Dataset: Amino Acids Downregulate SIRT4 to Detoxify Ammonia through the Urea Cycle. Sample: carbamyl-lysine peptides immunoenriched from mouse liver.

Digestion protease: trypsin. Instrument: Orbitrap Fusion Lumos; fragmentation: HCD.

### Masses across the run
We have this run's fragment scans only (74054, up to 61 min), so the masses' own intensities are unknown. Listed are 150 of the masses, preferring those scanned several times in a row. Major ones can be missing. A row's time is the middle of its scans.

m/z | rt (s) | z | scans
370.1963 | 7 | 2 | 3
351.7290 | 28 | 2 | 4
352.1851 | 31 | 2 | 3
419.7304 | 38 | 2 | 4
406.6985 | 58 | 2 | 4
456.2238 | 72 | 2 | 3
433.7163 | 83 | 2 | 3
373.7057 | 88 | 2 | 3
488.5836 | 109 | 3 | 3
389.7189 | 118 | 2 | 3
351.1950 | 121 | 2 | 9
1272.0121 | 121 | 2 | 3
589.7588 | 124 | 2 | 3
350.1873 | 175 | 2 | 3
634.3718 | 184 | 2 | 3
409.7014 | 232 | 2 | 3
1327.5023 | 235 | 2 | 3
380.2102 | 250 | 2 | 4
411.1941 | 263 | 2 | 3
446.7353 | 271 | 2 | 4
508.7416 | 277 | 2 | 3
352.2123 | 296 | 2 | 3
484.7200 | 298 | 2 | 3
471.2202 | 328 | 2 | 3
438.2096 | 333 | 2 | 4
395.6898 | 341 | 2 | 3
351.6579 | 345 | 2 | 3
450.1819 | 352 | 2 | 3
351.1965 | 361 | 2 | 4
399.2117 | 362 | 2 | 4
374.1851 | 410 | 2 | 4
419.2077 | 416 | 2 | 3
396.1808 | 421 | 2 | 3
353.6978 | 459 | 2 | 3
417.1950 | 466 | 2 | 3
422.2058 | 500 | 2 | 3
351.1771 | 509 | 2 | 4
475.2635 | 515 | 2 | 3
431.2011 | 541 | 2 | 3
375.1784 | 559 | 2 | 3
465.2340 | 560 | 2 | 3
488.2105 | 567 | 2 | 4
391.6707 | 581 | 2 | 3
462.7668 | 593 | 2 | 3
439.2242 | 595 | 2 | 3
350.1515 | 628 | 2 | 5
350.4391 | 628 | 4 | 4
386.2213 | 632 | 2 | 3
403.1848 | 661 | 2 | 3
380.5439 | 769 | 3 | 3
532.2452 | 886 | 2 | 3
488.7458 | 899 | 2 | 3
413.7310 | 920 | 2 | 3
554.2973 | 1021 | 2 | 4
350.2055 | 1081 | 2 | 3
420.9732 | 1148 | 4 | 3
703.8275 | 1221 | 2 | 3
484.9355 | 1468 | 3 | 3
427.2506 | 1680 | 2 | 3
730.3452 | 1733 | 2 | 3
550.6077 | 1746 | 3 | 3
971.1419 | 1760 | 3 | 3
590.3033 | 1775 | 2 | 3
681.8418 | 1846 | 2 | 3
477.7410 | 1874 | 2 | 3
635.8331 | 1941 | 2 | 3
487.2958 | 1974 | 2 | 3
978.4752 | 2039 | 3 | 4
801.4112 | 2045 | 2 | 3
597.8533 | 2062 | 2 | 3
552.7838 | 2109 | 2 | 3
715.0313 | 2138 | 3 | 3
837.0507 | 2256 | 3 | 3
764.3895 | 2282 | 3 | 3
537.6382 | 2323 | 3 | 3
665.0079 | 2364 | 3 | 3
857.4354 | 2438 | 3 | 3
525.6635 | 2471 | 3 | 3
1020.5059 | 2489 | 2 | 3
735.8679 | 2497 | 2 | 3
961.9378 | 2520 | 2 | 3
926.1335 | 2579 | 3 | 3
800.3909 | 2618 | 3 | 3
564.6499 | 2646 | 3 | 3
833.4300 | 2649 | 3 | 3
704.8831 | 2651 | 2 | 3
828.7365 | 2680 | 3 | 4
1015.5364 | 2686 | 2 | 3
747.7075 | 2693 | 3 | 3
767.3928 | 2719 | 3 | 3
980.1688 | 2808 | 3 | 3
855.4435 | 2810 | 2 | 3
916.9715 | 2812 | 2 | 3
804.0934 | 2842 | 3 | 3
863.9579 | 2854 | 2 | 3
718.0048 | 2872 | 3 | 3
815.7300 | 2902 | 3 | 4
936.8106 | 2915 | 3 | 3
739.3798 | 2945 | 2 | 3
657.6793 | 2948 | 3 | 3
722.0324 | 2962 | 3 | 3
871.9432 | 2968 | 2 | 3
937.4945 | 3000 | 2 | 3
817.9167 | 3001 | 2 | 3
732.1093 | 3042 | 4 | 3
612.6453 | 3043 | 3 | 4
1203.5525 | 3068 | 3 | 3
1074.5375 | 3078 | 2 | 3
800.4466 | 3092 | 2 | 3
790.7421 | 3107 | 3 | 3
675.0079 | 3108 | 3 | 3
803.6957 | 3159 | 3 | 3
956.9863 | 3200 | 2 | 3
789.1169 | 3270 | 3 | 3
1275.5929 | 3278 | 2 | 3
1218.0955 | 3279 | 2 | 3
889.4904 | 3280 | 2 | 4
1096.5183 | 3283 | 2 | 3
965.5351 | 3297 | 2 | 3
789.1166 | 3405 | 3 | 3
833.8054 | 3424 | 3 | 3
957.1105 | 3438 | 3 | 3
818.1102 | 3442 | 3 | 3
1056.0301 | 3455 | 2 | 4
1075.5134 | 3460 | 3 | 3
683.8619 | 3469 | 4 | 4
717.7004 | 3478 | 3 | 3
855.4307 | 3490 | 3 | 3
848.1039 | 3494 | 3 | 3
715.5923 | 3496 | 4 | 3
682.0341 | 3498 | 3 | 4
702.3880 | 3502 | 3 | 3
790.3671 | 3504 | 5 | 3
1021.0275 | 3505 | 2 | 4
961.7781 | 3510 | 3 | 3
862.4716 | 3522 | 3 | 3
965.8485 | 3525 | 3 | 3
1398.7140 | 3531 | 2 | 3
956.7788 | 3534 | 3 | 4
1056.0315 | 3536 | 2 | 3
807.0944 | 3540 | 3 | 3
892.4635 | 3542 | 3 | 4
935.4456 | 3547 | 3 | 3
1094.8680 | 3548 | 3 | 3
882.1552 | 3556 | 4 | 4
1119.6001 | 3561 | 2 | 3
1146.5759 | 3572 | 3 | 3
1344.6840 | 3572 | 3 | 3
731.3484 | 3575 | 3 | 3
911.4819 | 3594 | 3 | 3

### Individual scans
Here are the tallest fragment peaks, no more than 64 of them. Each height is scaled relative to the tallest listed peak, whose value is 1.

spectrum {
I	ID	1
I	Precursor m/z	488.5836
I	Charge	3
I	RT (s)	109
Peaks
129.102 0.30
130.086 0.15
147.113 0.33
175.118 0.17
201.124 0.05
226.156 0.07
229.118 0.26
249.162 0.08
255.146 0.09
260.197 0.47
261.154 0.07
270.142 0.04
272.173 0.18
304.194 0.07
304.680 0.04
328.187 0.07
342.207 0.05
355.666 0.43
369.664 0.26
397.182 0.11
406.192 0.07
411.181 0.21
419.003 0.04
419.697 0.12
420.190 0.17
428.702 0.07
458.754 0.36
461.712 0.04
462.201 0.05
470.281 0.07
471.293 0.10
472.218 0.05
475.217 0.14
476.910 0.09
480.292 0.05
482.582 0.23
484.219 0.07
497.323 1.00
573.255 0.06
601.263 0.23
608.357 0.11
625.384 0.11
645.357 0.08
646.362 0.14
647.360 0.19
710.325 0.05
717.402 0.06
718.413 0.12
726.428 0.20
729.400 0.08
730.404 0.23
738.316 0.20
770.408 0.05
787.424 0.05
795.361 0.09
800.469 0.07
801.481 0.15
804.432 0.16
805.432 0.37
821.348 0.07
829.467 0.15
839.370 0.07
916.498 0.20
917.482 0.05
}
Top hit: ADREEHTQPKPR (99%)
Peak assignments: {"y_4": 497.323, "b_6++": 369.664, "precursor-H2O+++": 482.582, "b_5": 601.263, "b_7-H2O++": 411.181, "y_6": 726.428, "b_6": 738.316, "y_2": 272.173, "b_7++": 420.190, "y_1": 175.118, "b_8-H2O++": 475.217, "y_5-NH3": 608.357, "y_5": 625.384, "y_2-NH3": 255.146, "y_4++": 249.162, "b_8++": 484.219, "b_7": 839.370, "b_7-H2O": 821.348, "a_6": 710.325, "y_4-NH3": 480.292, "b_4": 472.218, "y_5-NH3++": 304.680}

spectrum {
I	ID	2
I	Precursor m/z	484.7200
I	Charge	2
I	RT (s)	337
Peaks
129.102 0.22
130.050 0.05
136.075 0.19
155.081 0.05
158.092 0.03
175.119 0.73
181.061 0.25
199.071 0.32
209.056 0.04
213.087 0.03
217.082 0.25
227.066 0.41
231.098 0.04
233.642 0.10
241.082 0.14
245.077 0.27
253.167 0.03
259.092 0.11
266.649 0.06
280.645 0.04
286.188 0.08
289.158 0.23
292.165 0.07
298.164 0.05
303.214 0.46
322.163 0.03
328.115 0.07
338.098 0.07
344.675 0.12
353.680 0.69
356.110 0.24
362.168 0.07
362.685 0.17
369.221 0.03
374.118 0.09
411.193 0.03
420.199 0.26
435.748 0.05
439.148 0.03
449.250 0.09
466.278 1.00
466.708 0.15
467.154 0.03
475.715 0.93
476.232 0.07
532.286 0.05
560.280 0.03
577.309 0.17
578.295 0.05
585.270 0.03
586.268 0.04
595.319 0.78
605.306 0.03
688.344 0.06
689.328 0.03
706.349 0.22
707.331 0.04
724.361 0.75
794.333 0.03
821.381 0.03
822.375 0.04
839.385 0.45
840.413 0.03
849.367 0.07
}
Top hit: EDEEYKR (99%)
Peak assignments: {"y_3": 466.278, "precursor-H2O++": 475.715, "y_4": 595.319, "y_5": 724.361, "y_1": 175.119, "y_5-H2O++": 353.680, "y_2": 303.214, "y_6": 839.385, "b_2-H2O": 227.066, "b_2": 245.077, "y_6++": 420.199, "a_2": 217.082, "b_3-H2O": 356.110, "y_4-H2O++": 289.158, "y_5-H2O": 706.349, "imm. Y": 136.075, "y_4-H2O": 577.309, "y_5++": 362.685, "EE-H2O internal": 241.082, "EE internal": 259.092, "y_3-NH3": 449.250, "b_3": 374.118, "y_2-NH3": 286.188, "YK internal": 292.165, "y_4++": 298.164, "y_4-NH3": 578.295, "y_5-NH3": 707.331, "EE-CO internal": 231.098, "y_6-H2O++": 411.193, "y_1-NH3": 158.092, "y_6-H2O": 821.381}

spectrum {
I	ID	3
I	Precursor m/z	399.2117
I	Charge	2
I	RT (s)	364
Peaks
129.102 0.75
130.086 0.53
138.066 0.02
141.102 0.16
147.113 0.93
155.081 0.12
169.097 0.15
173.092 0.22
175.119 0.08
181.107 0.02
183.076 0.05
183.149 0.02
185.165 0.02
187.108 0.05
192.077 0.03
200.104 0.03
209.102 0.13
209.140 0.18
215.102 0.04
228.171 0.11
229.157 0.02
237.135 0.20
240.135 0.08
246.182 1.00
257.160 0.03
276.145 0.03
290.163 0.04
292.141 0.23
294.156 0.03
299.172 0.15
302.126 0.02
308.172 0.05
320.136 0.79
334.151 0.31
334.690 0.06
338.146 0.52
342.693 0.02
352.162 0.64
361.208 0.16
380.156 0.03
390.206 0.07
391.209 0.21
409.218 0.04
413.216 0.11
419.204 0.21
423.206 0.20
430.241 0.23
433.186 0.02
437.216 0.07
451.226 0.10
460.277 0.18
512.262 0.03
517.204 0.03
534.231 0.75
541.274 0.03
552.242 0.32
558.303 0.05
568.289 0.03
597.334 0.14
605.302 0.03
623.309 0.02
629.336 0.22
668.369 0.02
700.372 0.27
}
Top hit: EAHVDVK (99%)
Peak assignments: {"y_2": 246.182, "y_1": 147.113, "b_3-H2O": 320.136, "b_5-H2O": 534.231, "y_1-H2O": 129.102, "HVD internal": 352.162, "y_1-NH3": 130.086, "b_3": 338.146, "b_5": 552.242, "a_2": 173.092, "b_4-H2O": 419.204, "HV internal": 237.135, "y_4": 460.277, "HV-CO internal": 209.140, "y_3": 361.208, "y_5++": 299.172, "y_5": 597.334, "AH internal": 209.102, "y_2-H2O": 228.171, "b_4": 437.216, "precursor-H2O++": 390.206, "y_6++": 334.690, "VD-CO internal": 187.108, "AHV internal": 308.172, "b_2-H2O": 183.076, "y_5-H2O++": 290.163, "VD internal": 215.102, "a_4": 409.218, "AH-CO internal": 181.107, "y_6": 668.369, "y_2-NH3": 229.157}

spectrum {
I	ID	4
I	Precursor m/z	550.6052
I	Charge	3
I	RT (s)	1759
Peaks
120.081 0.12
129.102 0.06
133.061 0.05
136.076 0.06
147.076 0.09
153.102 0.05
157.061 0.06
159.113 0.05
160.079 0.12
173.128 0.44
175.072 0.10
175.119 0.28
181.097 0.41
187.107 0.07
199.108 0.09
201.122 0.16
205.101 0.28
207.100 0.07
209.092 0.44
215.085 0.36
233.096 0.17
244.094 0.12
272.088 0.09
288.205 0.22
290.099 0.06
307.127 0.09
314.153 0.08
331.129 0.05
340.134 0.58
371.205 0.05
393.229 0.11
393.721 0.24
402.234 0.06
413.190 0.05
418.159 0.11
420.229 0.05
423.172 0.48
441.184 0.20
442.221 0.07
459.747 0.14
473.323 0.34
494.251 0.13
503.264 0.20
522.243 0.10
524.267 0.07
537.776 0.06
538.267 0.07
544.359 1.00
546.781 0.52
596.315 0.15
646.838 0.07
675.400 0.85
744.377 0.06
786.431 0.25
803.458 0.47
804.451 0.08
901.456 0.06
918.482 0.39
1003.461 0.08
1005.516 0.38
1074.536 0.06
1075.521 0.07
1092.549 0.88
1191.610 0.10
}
Top hit: EPMTVSSDQMAK[Carbamidomethyl]LR (90%)
Peak assignments: {"y_4": 544.359, "y_9": 1092.549, "y_5": 675.400, "b_3-H2O": 340.134, "y_9++": 546.781, "y_6": 803.458, "b_2-H2O": 209.092, "y_7": 918.482, "y_8": 1005.516, "MT-H2O internal": 215.085, "y_3": 473.323, "y_1": 175.119, "MT-CO internal": 205.101, "y_6-NH3": 786.431, "y_6-NH3++": 393.721, "y_2": 288.205, "y_8++": 503.264, "b_4-H2O": 441.184, "MT internal": 233.096, "y_10++": 596.315, "y_7++": 459.747, "y_8-H2O++": 494.251, "DQ internal": 244.094, "SSDQ internal": 418.159, "y_10": 1191.610, "SS internal": 175.072, "SS-CO internal": 147.076, "SSD-H2O internal": 272.088, "a_2": 199.108, "VS internal": 187.107, "y_11++": 646.838, "y_9-NH3": 1075.521, "y_9-NH3++": 538.267, "y_9-H2O++": 537.776, "y_9-H2O": 1074.536, "SSD internal": 290.099, "SS-H2O internal": 157.061, "y_6++": 402.234, "y_7-NH3": 901.456, "SDQ internal": 331.129, "VS-CO internal": 159.113}

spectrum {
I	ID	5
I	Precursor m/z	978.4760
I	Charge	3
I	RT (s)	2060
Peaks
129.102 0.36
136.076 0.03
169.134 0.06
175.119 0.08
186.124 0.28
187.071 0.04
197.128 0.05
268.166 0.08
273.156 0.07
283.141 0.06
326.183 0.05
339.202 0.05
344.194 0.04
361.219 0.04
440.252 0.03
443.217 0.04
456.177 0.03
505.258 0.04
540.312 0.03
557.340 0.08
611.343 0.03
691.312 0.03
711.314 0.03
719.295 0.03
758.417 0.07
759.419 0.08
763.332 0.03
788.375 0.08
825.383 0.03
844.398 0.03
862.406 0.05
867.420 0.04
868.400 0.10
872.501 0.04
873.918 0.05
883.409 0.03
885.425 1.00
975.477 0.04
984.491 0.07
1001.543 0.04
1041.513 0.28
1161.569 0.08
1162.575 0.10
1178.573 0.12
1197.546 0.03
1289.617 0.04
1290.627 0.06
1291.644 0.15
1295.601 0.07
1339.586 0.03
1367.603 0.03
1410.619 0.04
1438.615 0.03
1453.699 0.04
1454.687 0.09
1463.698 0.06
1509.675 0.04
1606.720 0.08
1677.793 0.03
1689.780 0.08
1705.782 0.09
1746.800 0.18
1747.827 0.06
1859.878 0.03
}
Top hit: ASGKPVAATMC[Carbamidomethyl]IGPEGDLHGVPPGEC[Carbamidomethyl]AVR (99%)
Peak assignments: {"y_8": 885.425, "GK internal": 186.124, "y_10": 1041.513, "y_17": 1746.800, "y_12": 1291.644, "y_11": 1178.573, "y_11-NH3 iso1": 1162.575, "y_8-NH3": 868.400, "y_7": 788.375, "y_1": 175.119, "y_16": 1689.780, "PVA internal": 268.166, "y_11-NH3": 1161.569, "y_25++": 1295.601, "y_9": 984.491, "SGK internal": 273.156, "y_14": 1463.698, "PV-CO internal": 169.134, "y_17++": 873.918, "b_4-H2O": 326.183, "PVAA internal": 339.202, "PV internal": 197.128, "b_15-NH3": 1453.699, "y_4": 505.258, "y_8-H2O": 867.420, "b_20++": 975.477, "b_4": 344.194, "y_8++": 443.217, "EG internal": 187.071, "y_18": 1859.878, "y_6": 691.312, "b_6": 540.312, "b_7": 611.343, "PVAAT internal": 440.252, "y_23++": 1197.546}

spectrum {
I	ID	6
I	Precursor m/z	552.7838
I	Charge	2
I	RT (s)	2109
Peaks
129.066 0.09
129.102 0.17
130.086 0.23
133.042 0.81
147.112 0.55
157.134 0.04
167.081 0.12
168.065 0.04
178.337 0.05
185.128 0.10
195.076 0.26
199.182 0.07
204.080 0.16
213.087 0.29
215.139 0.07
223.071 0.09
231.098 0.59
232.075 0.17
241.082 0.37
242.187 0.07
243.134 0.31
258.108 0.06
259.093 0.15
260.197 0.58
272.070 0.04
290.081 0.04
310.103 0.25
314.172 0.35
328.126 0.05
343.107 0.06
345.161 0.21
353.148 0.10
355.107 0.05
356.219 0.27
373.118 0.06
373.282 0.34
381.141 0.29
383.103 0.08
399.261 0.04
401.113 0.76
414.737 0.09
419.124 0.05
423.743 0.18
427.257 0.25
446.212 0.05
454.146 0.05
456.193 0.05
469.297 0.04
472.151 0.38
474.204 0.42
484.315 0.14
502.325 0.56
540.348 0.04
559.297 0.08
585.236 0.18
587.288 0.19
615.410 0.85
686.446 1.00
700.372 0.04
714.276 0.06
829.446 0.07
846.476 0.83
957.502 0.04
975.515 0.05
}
Top hit: EEC[Carbamidomethyl]ALEIIK (99%)
Peak assignments: {"y_6": 686.446, "y_5": 615.410, "y_7": 846.476, "imm. C(cam)": 133.042, "b_3-H2O": 401.113, "a_2": 231.098, "y_2": 260.197, "y_4": 502.325, "y_1": 147.112, "EC[Carbamidomethyl]AL internal": 474.204, "b_4-H2O": 472.151, "b_2-H2O": 241.082, "ALE internal": 314.172, "y_3": 373.282, "LE internal": 243.134, "LEI internal": 356.219, "ALEI internal": 427.257, "y_1-NH3": 130.086, "C[Carbamidomethyl]AL internal": 345.161, "y_7++": 423.743, "b_5-H2O": 585.236, "C[Carbamidomethyl]A internal": 232.075, "y_1-H2O": 129.102, "C[Carbamidomethyl]A-CO internal": 204.080, "b_2": 259.093, "y_4-H2O": 484.315, "AL internal": 185.128, "y_7-H2O++": 414.737, "y_7-NH3": 829.446, "LE-CO internal": 215.139, "y_2-H2O": 242.187, "b_6-H2O": 714.276, "b_3": 419.124, "y_8": 975.515, "EC[Carbamidomethyl]-H2O internal": 272.070, "EC[Carbamidomethyl] internal": 290.081, "AL-CO internal": 157.134, "y_8-H2O": 957.502}

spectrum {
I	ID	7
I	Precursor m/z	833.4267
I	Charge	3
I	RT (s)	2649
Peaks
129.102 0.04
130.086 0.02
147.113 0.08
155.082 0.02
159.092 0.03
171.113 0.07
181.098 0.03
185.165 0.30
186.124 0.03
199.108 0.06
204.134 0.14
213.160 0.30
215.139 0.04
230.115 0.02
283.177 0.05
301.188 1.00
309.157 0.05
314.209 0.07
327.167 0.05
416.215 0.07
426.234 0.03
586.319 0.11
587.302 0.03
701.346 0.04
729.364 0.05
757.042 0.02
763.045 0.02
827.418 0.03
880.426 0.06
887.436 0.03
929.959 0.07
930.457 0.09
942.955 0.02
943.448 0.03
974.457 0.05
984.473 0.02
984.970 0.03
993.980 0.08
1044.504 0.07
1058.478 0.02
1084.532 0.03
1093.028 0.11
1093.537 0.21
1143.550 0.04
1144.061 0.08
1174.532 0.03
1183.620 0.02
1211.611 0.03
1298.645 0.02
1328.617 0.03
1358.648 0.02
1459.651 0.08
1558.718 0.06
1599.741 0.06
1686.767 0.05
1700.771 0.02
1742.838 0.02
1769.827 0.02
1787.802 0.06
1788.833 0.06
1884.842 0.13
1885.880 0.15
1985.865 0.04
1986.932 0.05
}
Top hit: VLTPTQVMNRPSSISWDGLDPGK (99%)
Peak assignments: {"y_3": 301.188, "a_2": 185.165, "b_2": 213.160, "y_20++ iso1": 1093.537, "y_2": 204.134, "y_20++": 1093.028, "y_6": 586.319, "y_17++ iso1": 930.457, "y_18++": 993.980, "y_21++ iso1": 1144.061, "y_1": 147.113, "y_19++": 1044.504, "GL internal": 171.113, "y_17++": 929.959, "b_3": 314.209, "y_4": 416.215, "y_16++": 880.426, "TP internal": 199.108, "y_18": 1986.932, "PTQ internal": 327.167, "PTQ-H2O internal": 309.157, "y_3-H2O": 283.177, "y_9": 974.457, "y_1-H2O": 129.102, "y_7": 701.346, "LT internal": 215.139, "y_21++": 1143.550, "PTQV internal": 426.234, "y_18-H2O++": 984.970, "imm. W": 159.092, "precursor-H2O+++": 827.418, "y_2-H2O": 186.124, "TP-H2O internal": 181.098, "y_8": 887.436, "y_20-NH3++": 1084.532, "y_13": 1358.648, "TQ internal": 230.115, "y_1-NH3": 130.086, "PG internal": 155.082, "y_16-NH3": 1742.838}

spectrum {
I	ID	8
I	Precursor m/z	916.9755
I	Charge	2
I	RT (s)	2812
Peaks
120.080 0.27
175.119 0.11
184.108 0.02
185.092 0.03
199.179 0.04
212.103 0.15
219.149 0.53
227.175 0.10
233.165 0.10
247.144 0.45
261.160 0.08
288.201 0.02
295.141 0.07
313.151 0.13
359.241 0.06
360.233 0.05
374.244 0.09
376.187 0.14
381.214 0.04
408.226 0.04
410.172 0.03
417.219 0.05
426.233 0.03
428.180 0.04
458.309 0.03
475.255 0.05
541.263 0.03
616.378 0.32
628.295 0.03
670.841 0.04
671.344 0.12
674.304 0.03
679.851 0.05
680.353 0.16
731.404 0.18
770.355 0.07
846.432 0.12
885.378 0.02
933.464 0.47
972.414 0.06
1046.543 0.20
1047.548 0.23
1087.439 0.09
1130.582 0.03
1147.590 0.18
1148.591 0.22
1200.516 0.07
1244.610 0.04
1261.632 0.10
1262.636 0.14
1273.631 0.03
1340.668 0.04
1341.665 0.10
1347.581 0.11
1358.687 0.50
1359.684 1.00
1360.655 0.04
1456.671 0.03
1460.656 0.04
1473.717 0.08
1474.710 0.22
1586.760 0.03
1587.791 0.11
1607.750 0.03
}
Top hit: VFLDPNTLSDDGTVALR (99%)
Peak assignments: {"a_2": 219.149, "y_13": 1358.687, "y_9": 933.464, "b_2": 247.144, "y_6": 616.378, "imm. F": 120.080, "y_10 iso1": 1047.548, "b_14": 1474.710, "y_11 iso1": 1148.591, "y_10": 1046.543, "y_7": 731.404, "y_11": 1147.590, "PN internal": 212.103, "FLD internal": 376.187, "y_12 iso1": 1262.636, "PNT internal": 313.151, "y_8": 846.432, "y_13-NH3++": 671.344, "y_1": 175.119, "y_13-NH3": 1341.665, "y_12": 1261.632, "FL-CO internal": 233.165, "FL internal": 261.160, "y_14": 1473.717, "PNT-H2O internal": 295.141, "y_3": 359.241, "b_4": 475.255, "y_13++": 679.851, "b_3": 360.233, "y_13-H2O++": 670.841, "DPNT internal": 428.180, "y_12-NH3": 1244.610, "y_13-H2O": 1340.668, "PNTL internal": 426.233, "y_11-NH3": 1130.582, "y_4": 458.309, "PNTLSD internal": 628.295, "PN-CO internal": 184.108, "y_2": 288.201}

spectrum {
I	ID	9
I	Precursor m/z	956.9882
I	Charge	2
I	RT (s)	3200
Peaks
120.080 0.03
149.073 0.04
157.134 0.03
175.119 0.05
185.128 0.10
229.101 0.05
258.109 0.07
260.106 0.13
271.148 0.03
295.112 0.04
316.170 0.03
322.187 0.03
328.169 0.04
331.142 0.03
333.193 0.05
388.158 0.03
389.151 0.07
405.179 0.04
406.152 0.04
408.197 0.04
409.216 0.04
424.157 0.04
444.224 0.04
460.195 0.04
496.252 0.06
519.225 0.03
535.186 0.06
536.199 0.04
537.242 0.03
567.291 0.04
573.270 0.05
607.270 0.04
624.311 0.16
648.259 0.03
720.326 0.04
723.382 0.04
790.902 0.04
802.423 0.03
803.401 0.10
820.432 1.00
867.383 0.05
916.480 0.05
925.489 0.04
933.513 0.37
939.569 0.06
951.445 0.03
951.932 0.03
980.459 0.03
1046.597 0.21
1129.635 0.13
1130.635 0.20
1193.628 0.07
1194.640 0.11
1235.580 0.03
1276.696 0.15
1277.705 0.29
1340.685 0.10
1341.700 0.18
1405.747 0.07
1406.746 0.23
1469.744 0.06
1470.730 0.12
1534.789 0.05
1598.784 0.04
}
Top hit: LAMQEFM[Oxidation]ILPVGASSFR (99%)
Peak assignments: {"y_8": 820.432, "y_9": 933.513, "y_10": 1046.597, "y_6": 624.311, "y_12-CH4SO": 1276.696, "MQ internal": 260.106, "y_11-CH4SO": 1129.635, "y_12": 1340.685, "b_2": 185.128, "y_8-NH3": 803.401, "y_13-CH4SO": 1405.747, "y_11": 1193.628, "QE internal": 258.109, "MQE internal": 389.151, "y_4": 496.252, "y_13": 1469.744, "y_1": 175.119, "b_5": 573.270, "y_9-NH3": 916.480, "b_7": 867.383, "y_5": 567.291, "FM[Oxidation] internal": 295.112, "y_3": 409.216, "b_4": 444.224, "y_7": 723.382, "FM[Oxidation]I internal": 408.197, "y_14-NH3++": 790.902, "QEF internal": 405.179, "y_2": 322.187, "a_2": 157.134, "imm. F": 120.080, "AMQ internal": 331.142, "b_8": 980.459, "y_8-H2O": 802.423, "b_3": 316.170}

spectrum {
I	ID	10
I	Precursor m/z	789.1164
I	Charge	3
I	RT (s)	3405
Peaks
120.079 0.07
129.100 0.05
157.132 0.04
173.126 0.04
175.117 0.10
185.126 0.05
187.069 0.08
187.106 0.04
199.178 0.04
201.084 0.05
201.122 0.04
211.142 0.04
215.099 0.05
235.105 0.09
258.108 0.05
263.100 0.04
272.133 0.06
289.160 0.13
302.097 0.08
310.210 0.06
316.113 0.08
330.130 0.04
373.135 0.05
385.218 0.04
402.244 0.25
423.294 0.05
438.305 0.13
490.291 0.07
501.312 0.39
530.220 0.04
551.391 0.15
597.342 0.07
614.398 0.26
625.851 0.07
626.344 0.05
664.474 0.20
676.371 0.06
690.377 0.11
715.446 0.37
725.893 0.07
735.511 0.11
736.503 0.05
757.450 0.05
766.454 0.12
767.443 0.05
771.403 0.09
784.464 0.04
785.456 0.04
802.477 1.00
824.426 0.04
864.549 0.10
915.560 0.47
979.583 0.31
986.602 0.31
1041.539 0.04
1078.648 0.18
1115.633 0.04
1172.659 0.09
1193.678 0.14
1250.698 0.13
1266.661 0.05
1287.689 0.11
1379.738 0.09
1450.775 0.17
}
Top hit: KPLVIIAEDVDGEALSTLVLNR (99%)
Peak assignments: {"y_7": 802.477, "y_8": 915.560, "y_4": 501.312, "y_6": 715.446, "y_9": 986.602, "b_9": 979.583, "y_5": 614.398, "y_3": 402.244, "b_6": 664.474, "b_10": 1078.648, "b_14": 1450.775, "b_5": 551.391, "b_11": 1193.678, "b_4": 438.305, "y_2": 289.160, "b_12": 1250.698, "b_7": 735.511, "b_13++": 690.377, "y_12": 1287.689, "b_8": 864.549, "y_1": 175.117, "y_11": 1172.659, "b_13": 1379.738, "DGE internal": 302.097, "GE internal": 187.069, "AED internal": 316.113, "b_12++": 625.851, "b_11++": 597.342, "b_14++": 725.893, "b_9++": 490.291, "y_19+++": 676.371, "PLV internal": 310.210, "y_2-NH3": 272.133, "AE internal": 201.084, "PLVI internal": 423.294, "IA internal": 185.126, "DGEA internal": 373.135, "GEA internal": 258.108, "y_7-H2O": 784.464, "LS internal": 201.122, "b_4-NH3++": 211.142, "y_10": 1115.633, "y_3-NH3": 385.218, "IA-CO internal": 157.132, "y_7-NH3": 785.456, "LS-CO internal": 173.126, "DVD internal": 330.130}

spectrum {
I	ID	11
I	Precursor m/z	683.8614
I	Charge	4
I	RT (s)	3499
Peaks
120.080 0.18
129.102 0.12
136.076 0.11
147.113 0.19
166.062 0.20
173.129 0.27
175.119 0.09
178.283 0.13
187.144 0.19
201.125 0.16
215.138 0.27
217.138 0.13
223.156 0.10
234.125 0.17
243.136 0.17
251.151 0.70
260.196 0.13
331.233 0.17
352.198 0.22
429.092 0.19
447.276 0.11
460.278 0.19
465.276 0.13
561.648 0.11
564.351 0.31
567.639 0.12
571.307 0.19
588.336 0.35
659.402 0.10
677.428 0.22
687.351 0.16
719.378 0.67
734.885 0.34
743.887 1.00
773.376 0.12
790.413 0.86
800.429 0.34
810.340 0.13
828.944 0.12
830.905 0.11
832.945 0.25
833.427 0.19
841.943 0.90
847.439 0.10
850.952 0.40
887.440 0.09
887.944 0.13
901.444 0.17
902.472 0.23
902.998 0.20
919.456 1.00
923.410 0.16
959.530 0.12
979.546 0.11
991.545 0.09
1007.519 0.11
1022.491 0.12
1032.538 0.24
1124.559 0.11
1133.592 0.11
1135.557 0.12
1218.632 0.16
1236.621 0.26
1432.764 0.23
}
Top hit: IHTIVISVQHNEDITLEAMQEALK (99%)
Peak assignments: {"y_8": 919.456, "b_13++": 743.887, "b_15-H2O++": 841.943, "y_7": 790.413, "b_2": 251.151, "y_6": 719.378, "b_15++": 850.952, "y_5": 588.336, "b_13-H2O++": 734.885, "b_14++": 800.429, "b_5": 564.351, "IS-CO internal": 173.129, "TI internal": 215.138, "y_9": 1032.538, "b_3": 352.198, "b_6": 677.428, "TI-CO internal": 187.144, "y_5-NH3": 571.307, "y_1": 147.113, "y_4": 460.278, "LE internal": 243.136, "y_8-H2O": 901.444, "y_3": 331.233, "IS internal": 201.125, "y_2": 260.196, "y_1-H2O": 129.102, "b_15+++": 567.639, "b_4-H2O": 447.276, "y_10": 1133.592, "a_2": 223.156}

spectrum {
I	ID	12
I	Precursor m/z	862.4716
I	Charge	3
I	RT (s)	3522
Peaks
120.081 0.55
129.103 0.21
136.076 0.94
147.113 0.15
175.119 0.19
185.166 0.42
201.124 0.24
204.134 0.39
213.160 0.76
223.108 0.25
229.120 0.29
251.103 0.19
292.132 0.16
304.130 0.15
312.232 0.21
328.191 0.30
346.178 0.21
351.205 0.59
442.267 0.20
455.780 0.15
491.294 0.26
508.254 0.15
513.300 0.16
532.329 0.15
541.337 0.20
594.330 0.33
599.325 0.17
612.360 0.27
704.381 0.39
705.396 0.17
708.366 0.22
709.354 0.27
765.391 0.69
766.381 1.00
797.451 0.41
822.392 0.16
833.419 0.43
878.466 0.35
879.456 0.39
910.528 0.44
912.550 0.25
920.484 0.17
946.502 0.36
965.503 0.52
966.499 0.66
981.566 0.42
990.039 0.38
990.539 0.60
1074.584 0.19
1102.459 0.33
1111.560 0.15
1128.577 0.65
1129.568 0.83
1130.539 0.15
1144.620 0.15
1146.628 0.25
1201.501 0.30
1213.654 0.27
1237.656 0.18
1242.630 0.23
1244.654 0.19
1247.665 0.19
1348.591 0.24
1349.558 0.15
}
Top hit: VLVTGAAGQIAYSLLYSIGNGSVFGK (99%)
Peak assignments: {"imm. Y": 136.076, "b_2": 213.160, "y_8": 765.391, "y_11": 1128.577, "y_3": 351.205, "imm. F": 120.081, "y_10": 965.503, "b_10": 910.528, "a_2": 185.166, "b_11": 981.566, "b_9": 797.451, "y_2": 204.134, "y_9": 878.466, "y_6": 594.330, "b_13-H2O": 1213.654, "b_7": 612.360, "YS-CO internal": 223.108, "VT internal": 201.124, "y_7": 708.366, "b_3": 312.232, "y_1-H2O": 129.103, "y_7-NH3++": 346.178, "b_6": 541.337, "YS internal": 251.103, "y_1": 147.113, "y_11-NH3": 1111.560, "b_12": 1144.620}

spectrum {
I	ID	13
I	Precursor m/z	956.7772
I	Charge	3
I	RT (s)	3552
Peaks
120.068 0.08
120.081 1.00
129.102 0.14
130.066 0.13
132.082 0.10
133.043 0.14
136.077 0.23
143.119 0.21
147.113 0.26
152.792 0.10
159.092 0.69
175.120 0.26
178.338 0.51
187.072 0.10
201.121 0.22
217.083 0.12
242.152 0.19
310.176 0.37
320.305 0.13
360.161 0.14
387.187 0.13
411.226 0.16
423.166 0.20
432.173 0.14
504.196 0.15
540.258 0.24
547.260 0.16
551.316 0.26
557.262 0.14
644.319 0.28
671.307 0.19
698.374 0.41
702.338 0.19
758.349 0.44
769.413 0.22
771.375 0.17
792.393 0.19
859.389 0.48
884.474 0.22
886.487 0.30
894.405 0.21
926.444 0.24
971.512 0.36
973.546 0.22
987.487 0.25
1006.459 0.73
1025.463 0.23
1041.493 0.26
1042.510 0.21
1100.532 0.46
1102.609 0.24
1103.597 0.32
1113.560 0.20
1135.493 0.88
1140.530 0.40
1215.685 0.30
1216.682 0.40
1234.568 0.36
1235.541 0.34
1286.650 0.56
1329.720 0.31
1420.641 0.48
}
Top hit: GMWGLVNNAGISTFGEVEFTSMETYK (99%)
Peak assignments: {"imm. F": 120.081, "y_9": 1135.493, "y_8": 1006.459, "imm. W": 159.092, "y_7": 859.389, "y_12": 1420.641, "y_6": 758.349, "y_2": 310.176, "y_10": 1234.568, "b_6": 644.319, "y_1": 147.113, "y_4": 540.258, "imm. Y": 136.077, "b_11": 1113.560, "y_5": 671.307, "AGI internal": 242.152, "y_3": 411.226, "y_1-H2O": 129.102, "b_4": 432.173, "GE internal": 187.072}

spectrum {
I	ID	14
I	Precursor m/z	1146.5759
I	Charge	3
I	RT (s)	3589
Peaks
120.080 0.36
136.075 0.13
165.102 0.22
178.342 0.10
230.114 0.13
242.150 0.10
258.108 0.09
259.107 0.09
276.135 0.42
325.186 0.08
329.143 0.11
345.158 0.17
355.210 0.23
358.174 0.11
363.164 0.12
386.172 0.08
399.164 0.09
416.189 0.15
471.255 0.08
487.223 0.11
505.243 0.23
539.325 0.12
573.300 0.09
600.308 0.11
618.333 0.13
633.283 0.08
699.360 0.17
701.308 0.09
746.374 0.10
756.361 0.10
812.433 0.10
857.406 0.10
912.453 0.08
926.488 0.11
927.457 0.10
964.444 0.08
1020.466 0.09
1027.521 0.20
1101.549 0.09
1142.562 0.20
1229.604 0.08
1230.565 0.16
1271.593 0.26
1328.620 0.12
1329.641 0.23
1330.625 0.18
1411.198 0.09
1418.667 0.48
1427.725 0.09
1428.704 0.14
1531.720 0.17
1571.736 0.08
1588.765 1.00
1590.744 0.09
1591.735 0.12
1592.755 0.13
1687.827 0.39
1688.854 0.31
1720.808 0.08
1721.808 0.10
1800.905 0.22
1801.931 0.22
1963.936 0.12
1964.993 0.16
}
Top hit: FQSAAIGALQEASEAYLVGLFEDTNLC[Carbamidomethyl]AIHAK (99%)
Peak assignments: {"y_14": 1588.765, "y_12": 1418.667, "b_2": 276.135, "y_15": 1687.827, "imm. F": 120.080, "y_11": 1271.593, "y_3": 355.210, "b_5": 505.243, "y_16": 1800.905, "y_9": 1027.521, "y_10": 1142.562, "y_13": 1531.720, "y_6": 699.360, "b_3-H2O": 345.158, "b_4-H2O": 416.189, "b_6": 618.333, "imm. Y": 136.075, "SAA internal": 230.114, "y_5": 539.325, "b_3": 363.164, "QEA internal": 329.143, "y_8": 926.488, "b_5-H2O": 487.223, "b_6-H2O": 600.308, "b_8": 746.374, "y_7": 812.433, "LQ internal": 242.150, "b_2-NH3": 259.107, "QE internal": 258.108, "y_14-NH3": 1571.736}

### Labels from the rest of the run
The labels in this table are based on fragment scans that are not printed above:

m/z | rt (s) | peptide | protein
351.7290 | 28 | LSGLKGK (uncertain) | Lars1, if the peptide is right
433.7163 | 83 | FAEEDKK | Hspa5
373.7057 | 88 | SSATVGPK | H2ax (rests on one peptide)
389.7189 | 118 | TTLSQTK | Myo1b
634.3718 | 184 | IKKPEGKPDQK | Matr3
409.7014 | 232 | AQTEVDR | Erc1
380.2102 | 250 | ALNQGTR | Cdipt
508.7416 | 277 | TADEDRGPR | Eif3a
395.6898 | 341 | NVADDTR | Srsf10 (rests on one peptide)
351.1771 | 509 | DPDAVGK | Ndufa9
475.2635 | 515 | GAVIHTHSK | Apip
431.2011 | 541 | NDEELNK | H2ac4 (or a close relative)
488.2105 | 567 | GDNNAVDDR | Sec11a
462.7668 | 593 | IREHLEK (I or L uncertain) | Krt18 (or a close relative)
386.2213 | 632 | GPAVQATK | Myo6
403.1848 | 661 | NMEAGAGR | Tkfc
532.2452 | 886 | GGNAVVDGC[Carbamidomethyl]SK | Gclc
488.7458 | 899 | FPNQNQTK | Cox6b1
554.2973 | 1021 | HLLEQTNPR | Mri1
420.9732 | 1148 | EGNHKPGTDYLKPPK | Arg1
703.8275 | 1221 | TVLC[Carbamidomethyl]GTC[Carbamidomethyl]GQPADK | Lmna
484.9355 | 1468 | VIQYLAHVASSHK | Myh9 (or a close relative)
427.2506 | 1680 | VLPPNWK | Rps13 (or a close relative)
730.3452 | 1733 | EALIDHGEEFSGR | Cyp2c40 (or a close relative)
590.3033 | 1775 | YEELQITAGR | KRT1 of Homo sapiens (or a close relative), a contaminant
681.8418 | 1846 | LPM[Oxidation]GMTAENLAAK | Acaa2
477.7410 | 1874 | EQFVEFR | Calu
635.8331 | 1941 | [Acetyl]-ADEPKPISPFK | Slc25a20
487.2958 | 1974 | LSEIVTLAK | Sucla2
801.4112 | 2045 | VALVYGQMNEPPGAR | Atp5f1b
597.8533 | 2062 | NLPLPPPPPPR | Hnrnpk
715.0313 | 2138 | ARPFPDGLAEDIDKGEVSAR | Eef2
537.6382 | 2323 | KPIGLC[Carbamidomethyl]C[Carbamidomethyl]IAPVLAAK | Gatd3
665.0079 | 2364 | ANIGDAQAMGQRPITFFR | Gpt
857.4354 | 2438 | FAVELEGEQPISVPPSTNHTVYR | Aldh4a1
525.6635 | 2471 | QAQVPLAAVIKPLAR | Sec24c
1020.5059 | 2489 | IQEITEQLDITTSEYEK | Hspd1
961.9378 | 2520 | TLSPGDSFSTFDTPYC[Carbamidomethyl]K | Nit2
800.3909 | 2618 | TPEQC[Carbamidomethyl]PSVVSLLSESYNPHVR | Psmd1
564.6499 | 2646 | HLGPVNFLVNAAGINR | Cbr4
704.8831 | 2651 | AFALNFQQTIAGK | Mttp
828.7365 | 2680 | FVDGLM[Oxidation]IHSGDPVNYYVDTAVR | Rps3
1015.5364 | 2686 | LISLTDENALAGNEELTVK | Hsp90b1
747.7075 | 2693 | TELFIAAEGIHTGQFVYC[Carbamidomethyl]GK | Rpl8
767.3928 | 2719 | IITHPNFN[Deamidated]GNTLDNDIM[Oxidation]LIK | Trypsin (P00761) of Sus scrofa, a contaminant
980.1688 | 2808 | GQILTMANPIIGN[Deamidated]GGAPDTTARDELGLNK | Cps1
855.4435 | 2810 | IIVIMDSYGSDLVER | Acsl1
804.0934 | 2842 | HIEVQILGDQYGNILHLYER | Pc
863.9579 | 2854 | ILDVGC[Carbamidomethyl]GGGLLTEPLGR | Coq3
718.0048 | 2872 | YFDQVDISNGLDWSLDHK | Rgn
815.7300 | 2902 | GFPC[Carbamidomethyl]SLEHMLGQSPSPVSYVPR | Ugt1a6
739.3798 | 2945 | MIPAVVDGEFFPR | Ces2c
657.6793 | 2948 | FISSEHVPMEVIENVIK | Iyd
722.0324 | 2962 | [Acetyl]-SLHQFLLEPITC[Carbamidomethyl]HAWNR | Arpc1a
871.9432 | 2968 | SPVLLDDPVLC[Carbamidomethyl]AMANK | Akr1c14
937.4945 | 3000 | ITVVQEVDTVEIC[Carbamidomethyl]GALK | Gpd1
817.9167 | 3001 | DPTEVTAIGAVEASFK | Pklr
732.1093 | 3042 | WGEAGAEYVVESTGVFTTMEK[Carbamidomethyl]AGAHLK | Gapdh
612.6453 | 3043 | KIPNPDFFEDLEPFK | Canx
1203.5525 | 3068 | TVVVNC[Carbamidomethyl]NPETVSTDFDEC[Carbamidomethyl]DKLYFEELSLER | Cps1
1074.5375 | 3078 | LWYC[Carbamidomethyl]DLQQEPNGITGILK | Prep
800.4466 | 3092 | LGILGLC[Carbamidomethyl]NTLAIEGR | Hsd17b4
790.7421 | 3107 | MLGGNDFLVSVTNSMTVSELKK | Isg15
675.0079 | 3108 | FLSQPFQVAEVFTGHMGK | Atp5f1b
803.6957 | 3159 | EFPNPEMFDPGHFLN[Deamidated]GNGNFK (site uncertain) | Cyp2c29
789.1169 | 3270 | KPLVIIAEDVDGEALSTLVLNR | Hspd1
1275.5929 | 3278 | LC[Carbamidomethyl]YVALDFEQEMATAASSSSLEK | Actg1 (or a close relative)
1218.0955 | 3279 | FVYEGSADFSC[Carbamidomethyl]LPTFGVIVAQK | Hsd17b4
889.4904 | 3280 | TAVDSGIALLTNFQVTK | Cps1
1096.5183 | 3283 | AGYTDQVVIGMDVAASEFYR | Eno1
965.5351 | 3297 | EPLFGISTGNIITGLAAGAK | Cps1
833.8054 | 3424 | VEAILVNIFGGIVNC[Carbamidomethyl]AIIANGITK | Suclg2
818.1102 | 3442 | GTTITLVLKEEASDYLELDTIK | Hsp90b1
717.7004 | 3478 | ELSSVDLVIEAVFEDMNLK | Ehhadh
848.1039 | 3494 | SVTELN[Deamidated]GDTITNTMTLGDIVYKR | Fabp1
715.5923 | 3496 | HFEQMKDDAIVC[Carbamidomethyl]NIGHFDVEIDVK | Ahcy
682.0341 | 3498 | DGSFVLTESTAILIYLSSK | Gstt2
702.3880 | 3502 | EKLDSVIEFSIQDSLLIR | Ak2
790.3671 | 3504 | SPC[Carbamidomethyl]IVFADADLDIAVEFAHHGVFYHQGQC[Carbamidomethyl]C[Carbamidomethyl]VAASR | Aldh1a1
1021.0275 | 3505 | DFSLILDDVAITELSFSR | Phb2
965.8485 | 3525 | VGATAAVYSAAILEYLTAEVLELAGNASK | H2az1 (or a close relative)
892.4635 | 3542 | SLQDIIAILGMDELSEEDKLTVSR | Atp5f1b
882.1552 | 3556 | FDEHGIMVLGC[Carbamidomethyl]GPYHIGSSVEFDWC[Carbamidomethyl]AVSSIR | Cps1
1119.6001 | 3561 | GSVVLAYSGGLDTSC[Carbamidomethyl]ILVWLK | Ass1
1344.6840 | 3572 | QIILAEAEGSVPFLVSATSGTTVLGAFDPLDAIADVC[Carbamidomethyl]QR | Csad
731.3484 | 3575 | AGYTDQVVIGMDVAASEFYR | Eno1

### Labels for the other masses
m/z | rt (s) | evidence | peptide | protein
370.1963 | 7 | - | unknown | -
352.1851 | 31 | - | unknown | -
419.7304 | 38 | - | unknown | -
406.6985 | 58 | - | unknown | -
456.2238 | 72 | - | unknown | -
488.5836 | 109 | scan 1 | ADREEHTQPKPR | Lima1
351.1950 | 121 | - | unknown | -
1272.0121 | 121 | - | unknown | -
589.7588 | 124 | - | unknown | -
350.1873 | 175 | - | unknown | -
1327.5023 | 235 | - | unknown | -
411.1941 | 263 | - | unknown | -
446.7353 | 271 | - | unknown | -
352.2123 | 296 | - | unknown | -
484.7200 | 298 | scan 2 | EDEEYKR | Acat1
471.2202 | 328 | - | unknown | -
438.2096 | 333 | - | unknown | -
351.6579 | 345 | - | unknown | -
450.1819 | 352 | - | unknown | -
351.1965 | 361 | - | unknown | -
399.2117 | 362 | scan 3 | EAHVDVK | Sucla2 (or a close relative)
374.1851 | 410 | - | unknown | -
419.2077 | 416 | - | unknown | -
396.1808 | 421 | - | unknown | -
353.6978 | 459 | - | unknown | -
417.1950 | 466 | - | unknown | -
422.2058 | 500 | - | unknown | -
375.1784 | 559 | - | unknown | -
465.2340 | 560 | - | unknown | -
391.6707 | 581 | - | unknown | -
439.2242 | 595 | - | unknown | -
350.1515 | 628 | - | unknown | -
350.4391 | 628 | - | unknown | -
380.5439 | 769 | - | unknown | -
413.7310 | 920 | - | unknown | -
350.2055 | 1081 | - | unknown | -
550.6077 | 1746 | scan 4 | EPMTVSSDQMAK[Carbamidomethyl]LR | Ca3
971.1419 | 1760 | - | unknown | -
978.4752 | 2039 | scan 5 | ASGKPVAATMC[Carbamidomethyl]IGPEGDLHGVPPGEC[Carbamidomethyl]AVR | Bhmt
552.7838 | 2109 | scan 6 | EEC[Carbamidomethyl]ALEIIK | Hsd11b1
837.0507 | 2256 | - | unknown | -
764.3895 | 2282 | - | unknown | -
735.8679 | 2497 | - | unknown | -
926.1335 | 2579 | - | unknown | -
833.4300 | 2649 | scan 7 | VLTPTQVMNRPSSISWDGLDPGK | Pebp1
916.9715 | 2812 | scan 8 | VFLDPNTLSDDGTVALR | Prep
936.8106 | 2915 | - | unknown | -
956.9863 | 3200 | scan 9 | LAMQEFM[Oxidation]ILPVGASSFR | Eno1
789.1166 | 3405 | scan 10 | KPLVIIAEDVDGEALSTLVLNR | Hspd1
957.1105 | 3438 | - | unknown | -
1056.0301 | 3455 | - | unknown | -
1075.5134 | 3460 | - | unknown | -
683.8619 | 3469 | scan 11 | IHTIVISVQHNEDITLEAMQEALK | Mat1a
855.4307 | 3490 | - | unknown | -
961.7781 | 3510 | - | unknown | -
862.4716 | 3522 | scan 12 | VLVTGAAGQIAYSLLYSIGNGSVFGK | Mdh1
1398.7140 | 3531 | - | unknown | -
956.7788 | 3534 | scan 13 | GMWGLVNNAGISTFGEVEFTSMETYK | Bdh1
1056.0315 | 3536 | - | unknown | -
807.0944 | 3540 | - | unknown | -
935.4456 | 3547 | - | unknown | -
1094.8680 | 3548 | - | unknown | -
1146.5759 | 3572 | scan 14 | FQSAAIGALQEASEAYLVGLFEDTNLC[Carbamidomethyl]AIHAK | H3-3a (or a close relative)
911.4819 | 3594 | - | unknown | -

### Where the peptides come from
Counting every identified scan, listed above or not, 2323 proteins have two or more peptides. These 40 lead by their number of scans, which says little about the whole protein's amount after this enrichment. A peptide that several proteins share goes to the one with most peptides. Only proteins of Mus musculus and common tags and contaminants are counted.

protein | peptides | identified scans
Carbamoyl-phosphate synthase [ammonia], mitochondrial (Cps1, Q8C196) | 136 | 237
Fatty acid synthase (Fasn, P19096) | 117 | 135
Myosin-9 (Myh9, Q8VDD5) | 117 | 130
Hydroxymethylglutaryl-CoA synthase, mitochondrial (Hmgcs2, P54869) | 52 | 111
Alcohol dehydrogenase 1 (Adh1, P00329) | 47 | 99
Pyruvate carboxylase, mitochondrial (Pc, Q05920) | 75 | 96
Glutamate dehydrogenase 1, mitochondrial (Glud1, P26443) | 57 | 96
Elongation factor 1-alpha 1 (Eef1a1, P10126) | 40 | 93
Spectrin alpha chain, non-erythrocytic 1 (Sptan1, P16546) | 91 | 92
60 kDa heat shock protein, mitochondrial (Hspd1, P63038) | 54 | 88
Fructose-bisphosphate aldolase B (Aldob, Q91Y97) | 53 | 84
Trifunctional enzyme subunit alpha, mitochondrial (Hadha, Q8BMS1) | 52 | 81
3-ketoacyl-CoA thiolase, mitochondrial (Acaa2, Q8BWT1) | 48 | 81
Complement C3 (C3, P01027) | 76 | 77
Glycogen debranching enzyme (Agl, F8VPN4) | 73 | 77
Cytosolic 10-formyltetrahydrofolate dehydrogenase (Aldh1l1, Q8R0Y6) | 71 | 77
ATP synthase F(1) complex subunit alpha, mitochondrial (Atp5f1a, Q03265) | 53 | 77
Clathrin heavy chain 1 (Cltc, Q68FD5) | 73 | 76
Elongation factor 2 (Eef2, P58252) | 54 | 73
Argininosuccinate synthase (Ass1, P16460) | 44 | 72
Talin-1 (Tln1, P26039) | 65 | 71
Glutathione S-transferase Mu 1 (Gstm1, P10649) | 40 | 71
Alpha-enolase (Eno1, P17182) | 40 | 70
Glyceraldehyde-3-phosphate dehydrogenase (Gapdh, P16858) | 38 | 70
Fructose-1,6-bisphosphatase 1 (Fbp1, Q9QXD6) | 31 | 70
Aldehyde dehydrogenase 1A1 (Aldh1a1, P24549) | 51 | 69
ATP synthase F(1) complex catalytic subunit beta, mitochondrial (Atp5f1b, P56480) | 43 | 69
Catalase (Cat, P24270) | 51 | 68
Sarcosine dehydrogenase, mitochondrial (Sardh, Q99LB7) | 50 | 68
Glycogen phosphorylase, liver form (Pygl, Q9ET01) | 58 | 66
Actin, cytoplasmic 2 (Actg1, P63260) | 39 | 66
Adenosylhomocysteinase (Ahcy, P50247) | 41 | 65
Fatty acid-binding protein, liver (Fabp1, P12710) | 32 | 64
Peroxisomal bifunctional enzyme (Ehhadh, Q9DBM2) | 49 | 63
Heat shock cognate 71 kDa protein (Hspa8, P63017) | 46 | 63
Endoplasmic reticulum chaperone BiP (Hspa5, P20029) | 42 | 63
Betaine--homocysteine S-methyltransferase 1 (Bhmt, O35490) | 38 | 63
Triokinase/FMN cyclase (Tkfc, Q8VC30) | 45 | 62
Protein disulfide-isomerase (P4hb, P09103) | 49 | 61
Heat shock protein HSP 90-beta (Hsp90ab1, P11499) | 49 | 61